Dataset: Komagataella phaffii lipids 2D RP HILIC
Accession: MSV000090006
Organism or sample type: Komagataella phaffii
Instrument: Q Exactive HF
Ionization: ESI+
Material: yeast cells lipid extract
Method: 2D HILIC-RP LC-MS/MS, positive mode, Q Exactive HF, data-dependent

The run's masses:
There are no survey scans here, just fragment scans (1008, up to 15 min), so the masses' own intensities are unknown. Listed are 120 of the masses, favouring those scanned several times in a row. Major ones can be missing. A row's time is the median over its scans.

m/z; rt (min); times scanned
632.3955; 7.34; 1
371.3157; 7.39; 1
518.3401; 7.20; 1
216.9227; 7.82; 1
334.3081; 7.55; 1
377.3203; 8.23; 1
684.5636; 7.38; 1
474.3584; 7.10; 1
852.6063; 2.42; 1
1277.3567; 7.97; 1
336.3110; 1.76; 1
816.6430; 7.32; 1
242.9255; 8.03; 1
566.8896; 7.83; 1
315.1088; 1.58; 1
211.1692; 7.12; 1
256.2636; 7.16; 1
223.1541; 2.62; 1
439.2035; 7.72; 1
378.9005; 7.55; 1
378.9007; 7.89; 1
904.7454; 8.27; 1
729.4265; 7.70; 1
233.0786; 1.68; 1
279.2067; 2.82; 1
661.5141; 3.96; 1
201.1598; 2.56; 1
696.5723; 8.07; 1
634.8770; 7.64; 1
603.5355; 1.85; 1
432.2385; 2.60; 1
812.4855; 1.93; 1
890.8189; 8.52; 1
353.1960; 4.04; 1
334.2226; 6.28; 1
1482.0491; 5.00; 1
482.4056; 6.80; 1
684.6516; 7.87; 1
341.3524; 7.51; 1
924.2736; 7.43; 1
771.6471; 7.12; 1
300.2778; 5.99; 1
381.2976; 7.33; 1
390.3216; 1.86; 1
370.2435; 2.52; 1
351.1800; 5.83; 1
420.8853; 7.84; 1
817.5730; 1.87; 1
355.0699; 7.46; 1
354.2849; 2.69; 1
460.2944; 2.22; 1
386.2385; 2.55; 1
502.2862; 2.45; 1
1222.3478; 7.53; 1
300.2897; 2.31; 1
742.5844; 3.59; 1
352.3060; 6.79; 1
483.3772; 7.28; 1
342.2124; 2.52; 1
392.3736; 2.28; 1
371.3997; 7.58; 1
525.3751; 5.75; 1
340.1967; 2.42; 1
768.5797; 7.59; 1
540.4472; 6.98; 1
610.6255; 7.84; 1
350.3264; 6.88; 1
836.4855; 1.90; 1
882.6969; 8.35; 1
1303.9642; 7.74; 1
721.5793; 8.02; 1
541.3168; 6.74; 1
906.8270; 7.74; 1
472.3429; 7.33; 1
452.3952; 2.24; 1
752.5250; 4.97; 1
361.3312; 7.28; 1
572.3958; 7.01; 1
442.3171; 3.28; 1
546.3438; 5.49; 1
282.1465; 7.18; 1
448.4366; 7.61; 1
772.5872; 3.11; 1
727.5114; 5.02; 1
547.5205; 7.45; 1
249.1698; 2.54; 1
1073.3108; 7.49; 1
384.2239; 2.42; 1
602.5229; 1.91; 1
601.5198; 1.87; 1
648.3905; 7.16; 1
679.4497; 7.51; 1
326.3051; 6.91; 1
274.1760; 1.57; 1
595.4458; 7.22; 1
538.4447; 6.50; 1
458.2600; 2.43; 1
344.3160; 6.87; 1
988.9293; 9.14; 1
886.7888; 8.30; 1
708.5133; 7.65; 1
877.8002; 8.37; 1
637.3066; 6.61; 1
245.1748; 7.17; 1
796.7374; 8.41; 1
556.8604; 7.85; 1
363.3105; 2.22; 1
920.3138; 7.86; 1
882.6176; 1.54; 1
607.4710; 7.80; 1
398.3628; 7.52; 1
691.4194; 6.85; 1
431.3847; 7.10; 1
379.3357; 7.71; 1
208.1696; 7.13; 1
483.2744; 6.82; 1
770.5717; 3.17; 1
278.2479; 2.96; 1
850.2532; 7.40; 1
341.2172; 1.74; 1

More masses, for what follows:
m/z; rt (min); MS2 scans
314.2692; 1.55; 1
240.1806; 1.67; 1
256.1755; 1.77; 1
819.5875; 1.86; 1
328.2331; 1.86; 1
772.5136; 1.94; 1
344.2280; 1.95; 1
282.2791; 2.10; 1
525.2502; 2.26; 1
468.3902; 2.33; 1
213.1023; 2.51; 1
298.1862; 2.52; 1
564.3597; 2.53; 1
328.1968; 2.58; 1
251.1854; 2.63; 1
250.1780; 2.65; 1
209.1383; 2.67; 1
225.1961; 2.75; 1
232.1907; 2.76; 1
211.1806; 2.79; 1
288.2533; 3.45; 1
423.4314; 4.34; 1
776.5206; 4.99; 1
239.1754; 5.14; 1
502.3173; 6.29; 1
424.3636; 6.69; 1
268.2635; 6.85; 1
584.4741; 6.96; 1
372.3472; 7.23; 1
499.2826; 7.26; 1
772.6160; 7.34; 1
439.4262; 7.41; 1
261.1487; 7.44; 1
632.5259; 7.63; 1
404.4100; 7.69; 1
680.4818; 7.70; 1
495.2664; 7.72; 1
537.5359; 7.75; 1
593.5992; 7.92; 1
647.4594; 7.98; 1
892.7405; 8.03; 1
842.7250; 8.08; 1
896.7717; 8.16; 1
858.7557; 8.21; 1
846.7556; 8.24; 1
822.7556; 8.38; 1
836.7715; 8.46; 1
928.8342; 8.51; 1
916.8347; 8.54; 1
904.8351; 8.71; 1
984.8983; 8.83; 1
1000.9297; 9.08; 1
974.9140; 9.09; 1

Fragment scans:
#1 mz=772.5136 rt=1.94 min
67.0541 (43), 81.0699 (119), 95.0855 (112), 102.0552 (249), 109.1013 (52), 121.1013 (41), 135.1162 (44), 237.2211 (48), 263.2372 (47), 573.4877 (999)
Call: Assigned ions: 573.4877 C37H65O4+, 102.0552 C4H8NO2+, 81.0699 C6H9+. Lipid PS 35:3 (C41H74NO10P, [M+H]+); chains and positions are not fixed.

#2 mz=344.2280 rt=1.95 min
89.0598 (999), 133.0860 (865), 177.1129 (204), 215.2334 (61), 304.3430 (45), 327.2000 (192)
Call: C14H30O8, seen as [M+NH4]+; assigned to heptaethylene glycol, OCCOCCOCCOCCOCCOCCOCCO. Class: Organooxygen compounds.
Structure candidates for C14H30O8 [M+NH4]+, most likely first: heptaethylene glycol, OCCOCCOCCOCCOCCOCCOCCO, p=0.95; something else, p=0.05

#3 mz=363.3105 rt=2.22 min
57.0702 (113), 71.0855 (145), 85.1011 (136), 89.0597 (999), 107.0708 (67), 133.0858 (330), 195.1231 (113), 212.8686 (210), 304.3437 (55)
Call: [M+H]+ of C20H42O5. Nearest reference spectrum 3,6,9,12-Tetraoxatetracosan-1-ol, C(CCCC)CCCCCCCOCCOCCOCCOCCO; the fit is partial, so an isomer is as likely. The spectrum does not place double bonds or branches.

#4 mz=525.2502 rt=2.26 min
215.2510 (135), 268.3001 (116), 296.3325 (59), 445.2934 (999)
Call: Tentatively C12-alkyl-5-ethoxy-sulfate, CCCCCCCCCCCCOCCOCCOCCOCCOCCOS(=O)(=O)O or a related isomer (C22H46O9S, [M+K]+). This ion alone may not settle the call.

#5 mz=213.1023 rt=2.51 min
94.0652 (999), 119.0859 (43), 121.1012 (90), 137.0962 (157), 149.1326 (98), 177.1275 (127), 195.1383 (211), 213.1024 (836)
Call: Assigned ions: 119.0859 C9H11+, 94.0652 C6H8N+. C13H12N2O, seen as [M+H]+; assigned to 1,3-Diphenylurea, O=C(Nc1ccccc1)Nc1ccccc1. Class: Benzene and substituted derivatives.
Structure candidates for C13H12N2O [M+H]+, most likely first: 1,3-Diphenylurea, O=C(Nc1ccccc1)Nc1ccccc1, p=1.00; something else, p=0.00

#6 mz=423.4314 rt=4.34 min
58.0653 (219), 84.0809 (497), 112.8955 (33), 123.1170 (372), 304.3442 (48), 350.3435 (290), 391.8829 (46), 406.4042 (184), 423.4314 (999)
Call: [M+H]+ of C27H54N2O; probably N-(2,2,6,6-tetramethylpiperidin-4-yl)octadecanamide, CCCCCCCCCCCCCCCCCC(=O)NC1CC(C)(C)NC(C)(C)C1 or a near isomer. Class: Fatty Acyls.

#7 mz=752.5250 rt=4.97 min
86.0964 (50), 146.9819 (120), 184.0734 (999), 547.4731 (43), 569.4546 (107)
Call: Assigned product ions: 547.4731 C35H63O4+, 184.0734 C5H15NO4P+, 86.0964 C5H12N+. Lipid PC 34:5 (C42H74NO8P, [M+H]+); chains and positions are not fixed.

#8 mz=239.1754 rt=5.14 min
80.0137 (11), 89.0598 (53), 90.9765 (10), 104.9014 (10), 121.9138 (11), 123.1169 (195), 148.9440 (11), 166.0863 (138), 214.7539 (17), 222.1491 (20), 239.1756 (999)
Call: Tentatively 1-(2,2,6,6-tetramethylpiperidin-4-yl)pyrrolidine-2,5-dione, CC1(C)CC(N2C(=O)CCC2=O)CC(C)(C)N1 (C13H22N2O2, [M+H]+).
Structure candidates for C13H22N2O2 [M+H]+, most likely first: 1-(2,2,6,6-tetramethylpiperidin-4-yl)pyrrolidine-2,5-dione, CC1(C)CC(N2C(=O)CCC2=O)CC(C)(C)N1, p=0.52; something else, p=0.48

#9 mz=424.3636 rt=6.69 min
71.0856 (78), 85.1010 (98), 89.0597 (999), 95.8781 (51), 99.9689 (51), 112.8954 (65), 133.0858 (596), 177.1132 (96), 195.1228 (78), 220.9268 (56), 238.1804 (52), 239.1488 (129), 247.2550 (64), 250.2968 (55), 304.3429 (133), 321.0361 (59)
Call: Tentatively Laureth-5, CCCCCCCCCCCCOCCOCCOCCOCCOCCO or a related isomer (C22H46O6, [M+NH4]+). Class: Organooxygen compounds.

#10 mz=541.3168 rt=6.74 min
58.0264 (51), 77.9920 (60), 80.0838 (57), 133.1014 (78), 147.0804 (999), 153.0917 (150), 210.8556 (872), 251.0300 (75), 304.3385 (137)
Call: Peaks explained: 153.0917 C9H13O2+, 147.0804 C10H11O+, 133.1014 C10H13+. Tentatively Ciclesonide, CC(C)C(=O)OCC(=O)C12OC(C3CCCCC3)OC1CC1C3CCC4=CC(=O)C=CC4(C)C3C(O)CC12C (C32H44O7, [M+H]+).
Structure candidates for C32H44O7 [M+H]+, most likely first: Ciclesonide, CC(C)C(=O)OCC(=O)C12OC(C3CCCCC3)OC1CC1C3CCC4=CC(=O)C=CC4(C)C3C(O)CC12C, p=0.61; something else, p=0.39

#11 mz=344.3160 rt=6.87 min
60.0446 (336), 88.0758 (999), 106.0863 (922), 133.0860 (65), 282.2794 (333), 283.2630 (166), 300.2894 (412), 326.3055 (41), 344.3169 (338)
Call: Fragments: 300.2894 C18H38NO2+, 106.0863 C4H12NO2+, 88.0758 C4H10NO+, 60.0446 C2H6NO+. [M+H]+ of C20H41NO3; probably N,N-bis(2-hydroxyethyl)hexadecanamide, CCCCCCCCCCCCCCCC(=O)N(CCO)CCO or a near isomer. Class: Fatty Acyls.

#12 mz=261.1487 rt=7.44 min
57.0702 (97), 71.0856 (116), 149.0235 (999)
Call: Tentatively MEHP, CCCCC(CC)COC(=O)c1ccccc1C(=O)O (C16H22O4, [M+H-H2O]+). Class: Benzene and substituted derivatives.
Structure candidates for C16H22O4 [M+H-H2O]+, most likely first: MEHP, CCCCC(CC)COC(=O)c1ccccc1C(=O)O, p=0.65; Octyl hydrogen phthalate, CCCCCCCCOC(=O)c1ccccc1C(=O)O, p=0.09; something else, p=0.26

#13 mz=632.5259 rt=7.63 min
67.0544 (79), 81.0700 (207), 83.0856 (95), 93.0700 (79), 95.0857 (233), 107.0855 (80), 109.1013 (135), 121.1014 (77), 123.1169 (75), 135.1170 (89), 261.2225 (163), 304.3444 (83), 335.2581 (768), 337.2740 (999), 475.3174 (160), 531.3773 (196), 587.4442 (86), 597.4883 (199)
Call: Assigned product ions: 597.4883 C39H65O4+, 337.2740 C21H37O3+, 335.2581 C21H35O3+, 261.2225 C18H29O+, 95.0857 C7H11+, 81.0700 C6H9+. DG 18:2_18:3, C39H66O5, [M+NH4]+; diacylglycerol by its class-specific fragments.

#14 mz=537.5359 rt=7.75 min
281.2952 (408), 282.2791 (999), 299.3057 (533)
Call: [M+H]+ of C34H68N2O2; probably N-[2-(hexadecanoylamino)ethyl]hexadecanamide, CCCCCCCCCCCCCCCC(=O)NCCNC(=O)CCCCCCCCCCCCCCC or a near isomer. Class: Fatty Acyls.

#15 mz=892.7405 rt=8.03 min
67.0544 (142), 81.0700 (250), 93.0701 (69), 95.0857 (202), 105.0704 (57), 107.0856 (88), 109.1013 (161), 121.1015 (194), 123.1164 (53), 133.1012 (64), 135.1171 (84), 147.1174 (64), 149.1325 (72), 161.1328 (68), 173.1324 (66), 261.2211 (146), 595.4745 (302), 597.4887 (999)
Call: Fragment formulas: 597.4887 C39H65O4+, 595.4745 C39H63O4+, 95.0857 C7H11+, 81.0700 C6H9+. [M+NH4]+ of TG 54:8, C57H94O6 (rule-based lipid annotation).

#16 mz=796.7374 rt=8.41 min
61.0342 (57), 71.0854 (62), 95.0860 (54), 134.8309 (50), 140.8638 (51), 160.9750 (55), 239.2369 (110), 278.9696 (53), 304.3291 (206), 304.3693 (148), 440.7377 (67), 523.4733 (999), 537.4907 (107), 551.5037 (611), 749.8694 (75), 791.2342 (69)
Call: Lipid: TG 46:0 (C49H94O6, [M+NH4]+). Only the total of carbons and double bonds is known.

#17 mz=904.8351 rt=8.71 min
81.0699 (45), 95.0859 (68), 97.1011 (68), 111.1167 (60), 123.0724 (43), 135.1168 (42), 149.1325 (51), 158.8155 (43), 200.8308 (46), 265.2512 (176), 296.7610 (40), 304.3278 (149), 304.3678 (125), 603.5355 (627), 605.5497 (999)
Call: Fragment formulas: 605.5497 C39H73O4+, 603.5355 C39H71O4+, 149.1325 C11H17+, 111.1167 C8H15+, 97.1011 C7H13+, 95.0859 C7H11+. triacylglycerol; TG 54:2; C57H106O6; [M+NH4]+. Only the total of carbons and double bonds is known.

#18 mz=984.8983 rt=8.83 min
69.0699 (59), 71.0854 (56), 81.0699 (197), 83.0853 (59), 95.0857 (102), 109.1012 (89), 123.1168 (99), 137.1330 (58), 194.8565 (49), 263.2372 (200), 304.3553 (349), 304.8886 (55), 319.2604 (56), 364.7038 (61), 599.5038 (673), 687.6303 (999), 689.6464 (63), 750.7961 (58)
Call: [M+NH4]+ of TG 60:4, C63H114O6 (rule-based lipid annotation). Sum composition; the individual chains are not resolved.

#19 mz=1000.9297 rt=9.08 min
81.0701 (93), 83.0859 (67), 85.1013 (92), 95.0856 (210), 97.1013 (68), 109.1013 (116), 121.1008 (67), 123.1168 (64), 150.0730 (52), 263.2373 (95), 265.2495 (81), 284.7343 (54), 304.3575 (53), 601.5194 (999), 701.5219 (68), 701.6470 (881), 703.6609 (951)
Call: triacylglycerol; TG 61:3; C64H118O6; [M+NH4]+. Sum composition; the individual chains are not resolved.

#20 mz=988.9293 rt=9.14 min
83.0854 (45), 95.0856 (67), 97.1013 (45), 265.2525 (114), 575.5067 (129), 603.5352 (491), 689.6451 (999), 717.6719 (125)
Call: [M+NH4]+ of TG 60:2, C63H118O6 (rule-based lipid annotation). Sum composition; the individual chains are not resolved.

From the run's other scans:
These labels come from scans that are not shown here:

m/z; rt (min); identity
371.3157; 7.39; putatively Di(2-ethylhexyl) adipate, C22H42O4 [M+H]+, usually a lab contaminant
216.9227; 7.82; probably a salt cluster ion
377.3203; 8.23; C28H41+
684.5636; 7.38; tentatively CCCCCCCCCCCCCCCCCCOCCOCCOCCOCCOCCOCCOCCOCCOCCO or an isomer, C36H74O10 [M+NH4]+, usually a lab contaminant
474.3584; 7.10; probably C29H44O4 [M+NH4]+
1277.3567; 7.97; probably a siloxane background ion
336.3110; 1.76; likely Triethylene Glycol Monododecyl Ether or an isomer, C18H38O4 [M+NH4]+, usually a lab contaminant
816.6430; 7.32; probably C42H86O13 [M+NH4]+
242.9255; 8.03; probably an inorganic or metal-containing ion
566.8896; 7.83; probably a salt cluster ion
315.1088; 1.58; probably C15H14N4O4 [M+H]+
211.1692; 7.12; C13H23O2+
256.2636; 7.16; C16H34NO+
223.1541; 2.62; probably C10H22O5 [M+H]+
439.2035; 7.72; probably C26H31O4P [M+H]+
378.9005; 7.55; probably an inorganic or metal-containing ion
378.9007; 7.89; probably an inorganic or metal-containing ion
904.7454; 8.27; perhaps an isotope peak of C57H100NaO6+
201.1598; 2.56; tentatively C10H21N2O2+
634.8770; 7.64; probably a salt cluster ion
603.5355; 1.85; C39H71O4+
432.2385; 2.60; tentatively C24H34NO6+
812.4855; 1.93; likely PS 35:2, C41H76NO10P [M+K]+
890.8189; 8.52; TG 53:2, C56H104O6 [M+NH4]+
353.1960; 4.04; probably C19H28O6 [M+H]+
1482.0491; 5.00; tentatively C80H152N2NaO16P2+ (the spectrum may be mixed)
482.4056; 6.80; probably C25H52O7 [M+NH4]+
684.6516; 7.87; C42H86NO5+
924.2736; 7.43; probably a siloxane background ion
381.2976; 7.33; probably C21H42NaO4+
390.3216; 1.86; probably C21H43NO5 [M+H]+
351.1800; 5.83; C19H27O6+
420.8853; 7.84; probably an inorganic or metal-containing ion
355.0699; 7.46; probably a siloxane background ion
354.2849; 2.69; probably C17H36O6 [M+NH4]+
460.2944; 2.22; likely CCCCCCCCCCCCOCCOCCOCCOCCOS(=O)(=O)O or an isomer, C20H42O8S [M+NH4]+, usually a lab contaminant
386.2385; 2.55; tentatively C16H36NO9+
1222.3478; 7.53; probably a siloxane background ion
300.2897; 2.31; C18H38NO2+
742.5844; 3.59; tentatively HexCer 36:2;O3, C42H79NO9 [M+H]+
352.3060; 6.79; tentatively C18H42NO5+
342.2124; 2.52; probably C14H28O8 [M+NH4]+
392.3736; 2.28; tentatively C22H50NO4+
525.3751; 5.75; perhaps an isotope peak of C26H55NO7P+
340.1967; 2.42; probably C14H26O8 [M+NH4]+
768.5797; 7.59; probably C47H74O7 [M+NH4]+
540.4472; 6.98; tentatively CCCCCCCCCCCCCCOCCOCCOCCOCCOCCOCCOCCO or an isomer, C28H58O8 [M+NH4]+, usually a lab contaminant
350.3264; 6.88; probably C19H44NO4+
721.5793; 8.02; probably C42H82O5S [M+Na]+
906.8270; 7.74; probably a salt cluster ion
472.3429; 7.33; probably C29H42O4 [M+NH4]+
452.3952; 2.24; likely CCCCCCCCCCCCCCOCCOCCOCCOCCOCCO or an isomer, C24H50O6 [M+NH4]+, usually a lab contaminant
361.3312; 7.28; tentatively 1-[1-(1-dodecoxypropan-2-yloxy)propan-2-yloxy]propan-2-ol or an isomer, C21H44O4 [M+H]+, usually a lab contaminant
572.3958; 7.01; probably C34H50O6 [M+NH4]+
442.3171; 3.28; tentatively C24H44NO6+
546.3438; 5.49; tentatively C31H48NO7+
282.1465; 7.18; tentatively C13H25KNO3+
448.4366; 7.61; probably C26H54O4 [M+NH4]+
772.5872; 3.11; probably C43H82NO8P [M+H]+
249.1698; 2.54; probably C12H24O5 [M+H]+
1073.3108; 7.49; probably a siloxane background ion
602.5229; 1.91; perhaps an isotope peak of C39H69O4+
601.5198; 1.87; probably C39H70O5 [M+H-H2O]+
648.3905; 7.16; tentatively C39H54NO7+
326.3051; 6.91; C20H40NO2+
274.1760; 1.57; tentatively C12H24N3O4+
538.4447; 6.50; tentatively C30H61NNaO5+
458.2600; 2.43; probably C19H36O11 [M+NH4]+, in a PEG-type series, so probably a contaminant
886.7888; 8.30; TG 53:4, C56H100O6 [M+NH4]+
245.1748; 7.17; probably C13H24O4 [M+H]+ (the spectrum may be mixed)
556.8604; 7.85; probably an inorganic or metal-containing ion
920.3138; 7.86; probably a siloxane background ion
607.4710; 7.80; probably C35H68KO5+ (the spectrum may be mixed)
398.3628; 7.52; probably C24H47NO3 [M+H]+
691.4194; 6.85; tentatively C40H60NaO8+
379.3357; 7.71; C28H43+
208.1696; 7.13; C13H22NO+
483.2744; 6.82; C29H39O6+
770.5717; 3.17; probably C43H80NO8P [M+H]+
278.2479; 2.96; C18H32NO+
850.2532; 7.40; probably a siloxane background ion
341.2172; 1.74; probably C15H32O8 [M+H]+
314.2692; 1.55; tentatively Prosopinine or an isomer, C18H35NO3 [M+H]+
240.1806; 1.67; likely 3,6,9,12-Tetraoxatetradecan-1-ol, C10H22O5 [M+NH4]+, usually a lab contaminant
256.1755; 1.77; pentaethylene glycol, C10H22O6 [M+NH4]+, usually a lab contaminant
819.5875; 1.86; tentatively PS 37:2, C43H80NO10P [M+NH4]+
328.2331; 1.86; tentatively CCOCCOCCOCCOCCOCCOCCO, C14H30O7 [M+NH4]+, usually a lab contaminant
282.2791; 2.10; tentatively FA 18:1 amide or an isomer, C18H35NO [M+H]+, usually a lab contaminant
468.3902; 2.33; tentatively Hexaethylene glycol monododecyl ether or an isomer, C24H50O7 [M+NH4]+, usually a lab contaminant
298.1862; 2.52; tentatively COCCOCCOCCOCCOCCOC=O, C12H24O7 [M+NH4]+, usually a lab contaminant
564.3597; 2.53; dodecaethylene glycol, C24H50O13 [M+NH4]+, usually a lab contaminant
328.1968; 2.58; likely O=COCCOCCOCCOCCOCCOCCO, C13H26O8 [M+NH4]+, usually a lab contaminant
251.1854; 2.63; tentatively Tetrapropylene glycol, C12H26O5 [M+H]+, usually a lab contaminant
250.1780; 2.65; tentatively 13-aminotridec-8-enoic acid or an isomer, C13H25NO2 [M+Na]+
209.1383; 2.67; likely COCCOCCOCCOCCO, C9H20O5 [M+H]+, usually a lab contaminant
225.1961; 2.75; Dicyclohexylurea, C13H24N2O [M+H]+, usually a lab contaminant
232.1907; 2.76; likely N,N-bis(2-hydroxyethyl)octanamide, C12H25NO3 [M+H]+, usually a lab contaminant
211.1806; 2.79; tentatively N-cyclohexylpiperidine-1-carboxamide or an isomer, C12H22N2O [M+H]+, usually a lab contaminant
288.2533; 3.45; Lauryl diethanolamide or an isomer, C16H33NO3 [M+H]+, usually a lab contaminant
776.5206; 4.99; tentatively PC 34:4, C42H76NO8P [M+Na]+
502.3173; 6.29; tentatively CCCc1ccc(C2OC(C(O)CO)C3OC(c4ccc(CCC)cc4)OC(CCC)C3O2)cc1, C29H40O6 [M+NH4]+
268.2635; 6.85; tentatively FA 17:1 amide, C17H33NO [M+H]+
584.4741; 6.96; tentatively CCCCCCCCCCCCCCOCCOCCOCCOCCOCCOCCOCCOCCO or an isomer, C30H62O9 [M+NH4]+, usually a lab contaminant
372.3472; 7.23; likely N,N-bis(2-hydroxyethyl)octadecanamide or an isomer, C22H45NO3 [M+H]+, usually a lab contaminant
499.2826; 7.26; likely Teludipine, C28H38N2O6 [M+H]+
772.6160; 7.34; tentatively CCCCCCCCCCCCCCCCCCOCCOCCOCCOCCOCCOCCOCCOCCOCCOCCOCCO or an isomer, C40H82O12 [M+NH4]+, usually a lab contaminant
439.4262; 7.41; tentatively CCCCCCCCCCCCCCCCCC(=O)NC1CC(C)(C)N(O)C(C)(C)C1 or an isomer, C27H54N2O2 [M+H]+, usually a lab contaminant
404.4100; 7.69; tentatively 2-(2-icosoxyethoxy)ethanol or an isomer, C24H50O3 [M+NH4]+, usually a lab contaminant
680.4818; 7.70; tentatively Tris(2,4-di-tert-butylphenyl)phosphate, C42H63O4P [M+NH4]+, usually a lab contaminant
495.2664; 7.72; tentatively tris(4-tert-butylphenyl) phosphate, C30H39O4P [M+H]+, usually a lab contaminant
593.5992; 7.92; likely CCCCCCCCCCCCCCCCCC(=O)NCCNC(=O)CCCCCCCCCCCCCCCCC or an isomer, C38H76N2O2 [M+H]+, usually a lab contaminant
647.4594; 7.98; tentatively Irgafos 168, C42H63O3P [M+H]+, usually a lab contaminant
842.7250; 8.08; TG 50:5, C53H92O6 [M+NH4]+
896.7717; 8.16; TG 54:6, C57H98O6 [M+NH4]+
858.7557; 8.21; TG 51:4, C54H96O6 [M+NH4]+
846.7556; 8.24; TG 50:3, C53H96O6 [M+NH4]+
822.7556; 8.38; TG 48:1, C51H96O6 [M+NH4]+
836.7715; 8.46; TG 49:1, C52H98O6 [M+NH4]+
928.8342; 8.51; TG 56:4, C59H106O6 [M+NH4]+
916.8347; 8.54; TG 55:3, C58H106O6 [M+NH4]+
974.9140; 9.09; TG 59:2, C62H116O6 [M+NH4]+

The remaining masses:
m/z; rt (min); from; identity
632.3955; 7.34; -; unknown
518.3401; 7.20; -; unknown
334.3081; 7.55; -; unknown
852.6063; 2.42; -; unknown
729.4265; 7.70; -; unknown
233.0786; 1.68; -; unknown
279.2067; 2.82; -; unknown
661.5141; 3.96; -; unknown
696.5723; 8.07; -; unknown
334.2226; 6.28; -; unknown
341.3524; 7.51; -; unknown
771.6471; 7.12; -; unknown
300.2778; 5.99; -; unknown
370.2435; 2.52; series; likely a PEG-type polymer or detergent, one of a series with steps of C2H4O
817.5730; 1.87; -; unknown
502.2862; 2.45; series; likely a PEG-type polymer or detergent, one of a series with steps of C2H4O
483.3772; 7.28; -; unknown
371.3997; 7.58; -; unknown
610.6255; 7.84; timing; probably [M+NH4]+ of the molecule that gives 593.5992 (C38H76N2O2), usually a lab contaminant
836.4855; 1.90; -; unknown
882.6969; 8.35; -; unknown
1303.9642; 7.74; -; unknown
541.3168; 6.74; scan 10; tentatively Ciclesonide, C32H44O7 [M+H]+
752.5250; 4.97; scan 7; PC 34:5, C42H74NO8P [M+H]+
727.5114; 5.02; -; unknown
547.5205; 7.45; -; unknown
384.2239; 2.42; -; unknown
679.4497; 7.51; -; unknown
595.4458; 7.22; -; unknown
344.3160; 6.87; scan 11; likely N,N-bis(2-hydroxyethyl)hexadecanamide or an isomer, C20H41NO3 [M+H]+, usually a lab contaminant
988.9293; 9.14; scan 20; TG 60:2, C63H118O6 [M+NH4]+
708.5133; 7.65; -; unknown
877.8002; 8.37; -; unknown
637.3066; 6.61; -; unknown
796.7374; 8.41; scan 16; TG 46:0, C49H94O6 [M+NH4]+
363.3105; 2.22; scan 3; tentatively 3,6,9,12-Tetraoxatetracosan-1-ol or an isomer, C20H42O5 [M+H]+, usually a lab contaminant
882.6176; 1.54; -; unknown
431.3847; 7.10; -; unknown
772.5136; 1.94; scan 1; PS 35:3, C41H74NO10P [M+H]+
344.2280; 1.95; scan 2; heptaethylene glycol, C14H30O8 [M+NH4]+, usually a lab contaminant
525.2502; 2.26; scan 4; tentatively C12-alkyl-5-ethoxy-sulfate or an isomer, C22H46O9S [M+K]+, usually a lab contaminant
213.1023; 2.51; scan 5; 1,3-Diphenylurea, C13H12N2O [M+H]+, usually a lab contaminant
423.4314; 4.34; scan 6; likely N-(2,2,6,6-tetramethylpiperidin-4-yl)octadecanamide or an isomer, C27H54N2O [M+H]+, usually a lab contaminant
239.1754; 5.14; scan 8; tentatively 1-(2,2,6,6-tetramethylpiperidin-4-yl)pyrrolidine-2,5-dione, C13H22N2O2 [M+H]+, usually a lab contaminant
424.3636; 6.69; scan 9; tentatively Laureth-5 or an isomer, C22H46O6 [M+NH4]+, usually a lab contaminant
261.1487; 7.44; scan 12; tentatively MEHP, C16H22O4 [M+H-H2O]+, usually a lab contaminant
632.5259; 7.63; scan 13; DG 18:2_18:3, C39H66O5 [M+NH4]+
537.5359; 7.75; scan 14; likely N-[2-(hexadecanoylamino)ethyl]hexadecanamide or an isomer, C34H68N2O2 [M+H]+, usually a lab contaminant
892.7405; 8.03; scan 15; TG 54:8, C57H94O6 [M+NH4]+
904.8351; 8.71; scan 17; TG 54:2, C57H106O6 [M+NH4]+
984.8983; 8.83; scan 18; TG 60:4, C63H114O6 [M+NH4]+
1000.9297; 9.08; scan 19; TG 61:3, C64H118O6 [M+NH4]+

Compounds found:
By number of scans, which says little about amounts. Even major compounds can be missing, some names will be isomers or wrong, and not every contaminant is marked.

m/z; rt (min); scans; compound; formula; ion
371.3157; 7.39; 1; putatively Di(2-ethylhexyl) adipate, usually a lab contaminant; C22H42O4; [M+H]+
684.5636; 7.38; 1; tentatively CCCCCCCCCCCCCCCCCCOCCOCCOCCOCCOCCOCCOCCOCCOCCO or an isomer, usually a lab contaminant; C36H74O10; [M+NH4]+
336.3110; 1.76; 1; likely Triethylene Glycol Monododecyl Ether or an isomer, usually a lab contaminant; C18H38O4; [M+NH4]+
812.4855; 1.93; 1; likely PS 35:2; C41H76NO10P; [M+K]+
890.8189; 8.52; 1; TG 53:2; C56H104O6; [M+NH4]+
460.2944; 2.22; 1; likely CCCCCCCCCCCCOCCOCCOCCOCCOS(=O)(=O)O or an isomer, usually a lab contaminant; C20H42O8S; [M+NH4]+
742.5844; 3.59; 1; tentatively HexCer 36:2;O3; C42H79NO9; [M+H]+
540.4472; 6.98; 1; tentatively CCCCCCCCCCCCCCOCCOCCOCCOCCOCCOCCOCCO or an isomer, usually a lab contaminant; C28H58O8; [M+NH4]+
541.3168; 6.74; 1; tentatively Ciclesonide; C32H44O7; [M+H]+
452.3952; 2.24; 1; likely CCCCCCCCCCCCCCOCCOCCOCCOCCOCCO or an isomer, usually a lab contaminant; C24H50O6; [M+NH4]+
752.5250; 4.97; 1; PC 34:5; C42H74NO8P; [M+H]+
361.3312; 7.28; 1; tentatively 1-[1-(1-dodecoxypropan-2-yloxy)propan-2-yloxy]propan-2-ol or an isomer, usually a lab contaminant; C21H44O4; [M+H]+
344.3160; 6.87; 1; likely N,N-bis(2-hydroxyethyl)hexadecanamide or an isomer, usually a lab contaminant; C20H41NO3; [M+H]+
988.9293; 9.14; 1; TG 60:2; C63H118O6; [M+NH4]+
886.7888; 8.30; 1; TG 53:4; C56H100O6; [M+NH4]+
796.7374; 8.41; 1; TG 46:0; C49H94O6; [M+NH4]+
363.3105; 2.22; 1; tentatively 3,6,9,12-Tetraoxatetracosan-1-ol or an isomer, usually a lab contaminant; C20H42O5; [M+H]+
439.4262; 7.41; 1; tentatively CCCCCCCCCCCCCCCCCC(=O)NC1CC(C)(C)N(O)C(C)(C)C1 or an isomer, usually a lab contaminant; C27H54N2O2; [M+H]+
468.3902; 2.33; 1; tentatively Hexaethylene glycol monododecyl ether or an isomer, usually a lab contaminant; C24H50O7; [M+NH4]+
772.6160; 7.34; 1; tentatively CCCCCCCCCCCCCCCCCCOCCOCCOCCOCCOCCOCCOCCOCCOCCOCCOCCO or an isomer, usually a lab contaminant; C40H82O12; [M+NH4]+
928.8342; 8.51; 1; TG 56:4; C59H106O6; [M+NH4]+
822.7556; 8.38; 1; TG 48:1; C51H96O6; [M+NH4]+
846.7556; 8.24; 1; TG 50:3; C53H96O6; [M+NH4]+
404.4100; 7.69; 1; tentatively 2-(2-icosoxyethoxy)ethanol or an isomer, usually a lab contaminant; C24H50O3; [M+NH4]+
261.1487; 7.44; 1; tentatively MEHP, usually a lab contaminant; C16H22O4; [M+H-H2O]+
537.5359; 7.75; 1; likely N-[2-(hexadecanoylamino)ethyl]hexadecanamide or an isomer, usually a lab contaminant; C34H68N2O2; [M+H]+
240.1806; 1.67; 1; likely 3,6,9,12-Tetraoxatetradecan-1-ol, usually a lab contaminant; C10H22O5; [M+NH4]+
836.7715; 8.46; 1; TG 49:1; C52H98O6; [M+NH4]+
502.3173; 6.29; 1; tentatively CCCc1ccc(C2OC(C(O)CO)C3OC(c4ccc(CCC)cc4)OC(CCC)C3O2)cc1; C29H40O6; [M+NH4]+
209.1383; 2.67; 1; likely COCCOCCOCCOCCO, usually a lab contaminant; C9H20O5; [M+H]+
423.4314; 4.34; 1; likely N-(2,2,6,6-tetramethylpiperidin-4-yl)octadecanamide or an isomer, usually a lab contaminant; C27H54N2O; [M+H]+
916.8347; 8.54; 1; TG 55:3; C58H106O6; [M+NH4]+
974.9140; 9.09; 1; TG 59:2; C62H116O6; [M+NH4]+
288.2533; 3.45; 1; Lauryl diethanolamide or an isomer, usually a lab contaminant; C16H33NO3; [M+H]+
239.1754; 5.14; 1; tentatively 1-(2,2,6,6-tetramethylpiperidin-4-yl)pyrrolidine-2,5-dione, usually a lab contaminant; C13H22N2O2; [M+H]+
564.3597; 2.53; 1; dodecaethylene glycol, usually a lab contaminant; C24H50O13; [M+NH4]+
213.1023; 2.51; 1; 1,3-Diphenylurea, usually a lab contaminant; C13H12N2O; [M+H]+
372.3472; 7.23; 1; likely N,N-bis(2-hydroxyethyl)octadecanamide or an isomer, usually a lab contaminant; C22H45NO3; [M+H]+
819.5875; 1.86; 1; tentatively PS 37:2; C43H80NO10P; [M+NH4]+
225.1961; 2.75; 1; Dicyclohexylurea, usually a lab contaminant; C13H24N2O; [M+H]+
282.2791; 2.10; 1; tentatively FA 18:1 amide or an isomer, usually a lab contaminant; C18H35NO; [M+H]+
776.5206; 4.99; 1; tentatively PC 34:4; C42H76NO8P; [M+Na]+
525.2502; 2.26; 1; tentatively C12-alkyl-5-ethoxy-sulfate or an isomer, usually a lab contaminant; C22H46O9S; [M+K]+
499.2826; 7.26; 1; likely Teludipine; C28H38N2O6; [M+H]+
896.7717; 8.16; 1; TG 54:6; C57H98O6; [M+NH4]+
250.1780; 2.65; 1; tentatively 13-aminotridec-8-enoic acid or an isomer; C13H25NO2; [M+Na]+
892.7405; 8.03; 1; TG 54:8; C57H94O6; [M+NH4]+
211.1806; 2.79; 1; tentatively N-cyclohexylpiperidine-1-carboxamide or an isomer, usually a lab contaminant; C12H22N2O; [M+H]+
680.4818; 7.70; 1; tentatively Tris(2,4-di-tert-butylphenyl)phosphate, usually a lab contaminant; C42H63O4P; [M+NH4]+
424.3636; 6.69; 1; tentatively Laureth-5 or an isomer, usually a lab contaminant; C22H46O6; [M+NH4]+
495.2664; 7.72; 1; tentatively tris(4-tert-butylphenyl) phosphate, usually a lab contaminant; C30H39O4P; [M+H]+
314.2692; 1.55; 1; tentatively Prosopinine or an isomer; C18H35NO3; [M+H]+
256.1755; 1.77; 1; pentaethylene glycol, usually a lab contaminant; C10H22O6; [M+NH4]+
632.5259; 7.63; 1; DG 18:2_18:3; C39H66O5; [M+NH4]+
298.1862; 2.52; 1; tentatively COCCOCCOCCOCCOCCOC=O, usually a lab contaminant; C12H24O7; [M+NH4]+
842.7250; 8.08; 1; TG 50:5; C53H92O6; [M+NH4]+
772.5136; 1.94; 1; PS 35:3; C41H74NO10P; [M+H]+
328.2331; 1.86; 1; tentatively CCOCCOCCOCCOCCOCCOCCO, usually a lab contaminant; C14H30O7; [M+NH4]+
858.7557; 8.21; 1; TG 51:4; C54H96O6; [M+NH4]+
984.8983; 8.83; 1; TG 60:4; C63H114O6; [M+NH4]+
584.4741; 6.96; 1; tentatively CCCCCCCCCCCCCCOCCOCCOCCOCCOCCOCCOCCOCCO or an isomer, usually a lab contaminant; C30H62O9; [M+NH4]+
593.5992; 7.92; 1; likely CCCCCCCCCCCCCCCCCC(=O)NCCNC(=O)CCCCCCCCCCCCCCCCC or an isomer, usually a lab contaminant; C38H76N2O2; [M+H]+
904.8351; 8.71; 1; TG 54:2; C57H106O6; [M+NH4]+
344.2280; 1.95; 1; heptaethylene glycol, usually a lab contaminant; C14H30O8; [M+NH4]+
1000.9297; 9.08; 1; TG 61:3; C64H118O6; [M+NH4]+
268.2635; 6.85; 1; tentatively FA 17:1 amide; C17H33NO; [M+H]+
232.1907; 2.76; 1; likely N,N-bis(2-hydroxyethyl)octanamide, usually a lab contaminant; C12H25NO3; [M+H]+
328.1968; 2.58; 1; likely O=COCCOCCOCCOCCOCCOCCO, usually a lab contaminant; C13H26O8; [M+NH4]+
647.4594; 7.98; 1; tentatively Irgafos 168, usually a lab contaminant; C42H63O3P; [M+H]+
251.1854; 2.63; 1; tentatively Tetrapropylene glycol, usually a lab contaminant; C12H26O5; [M+H]+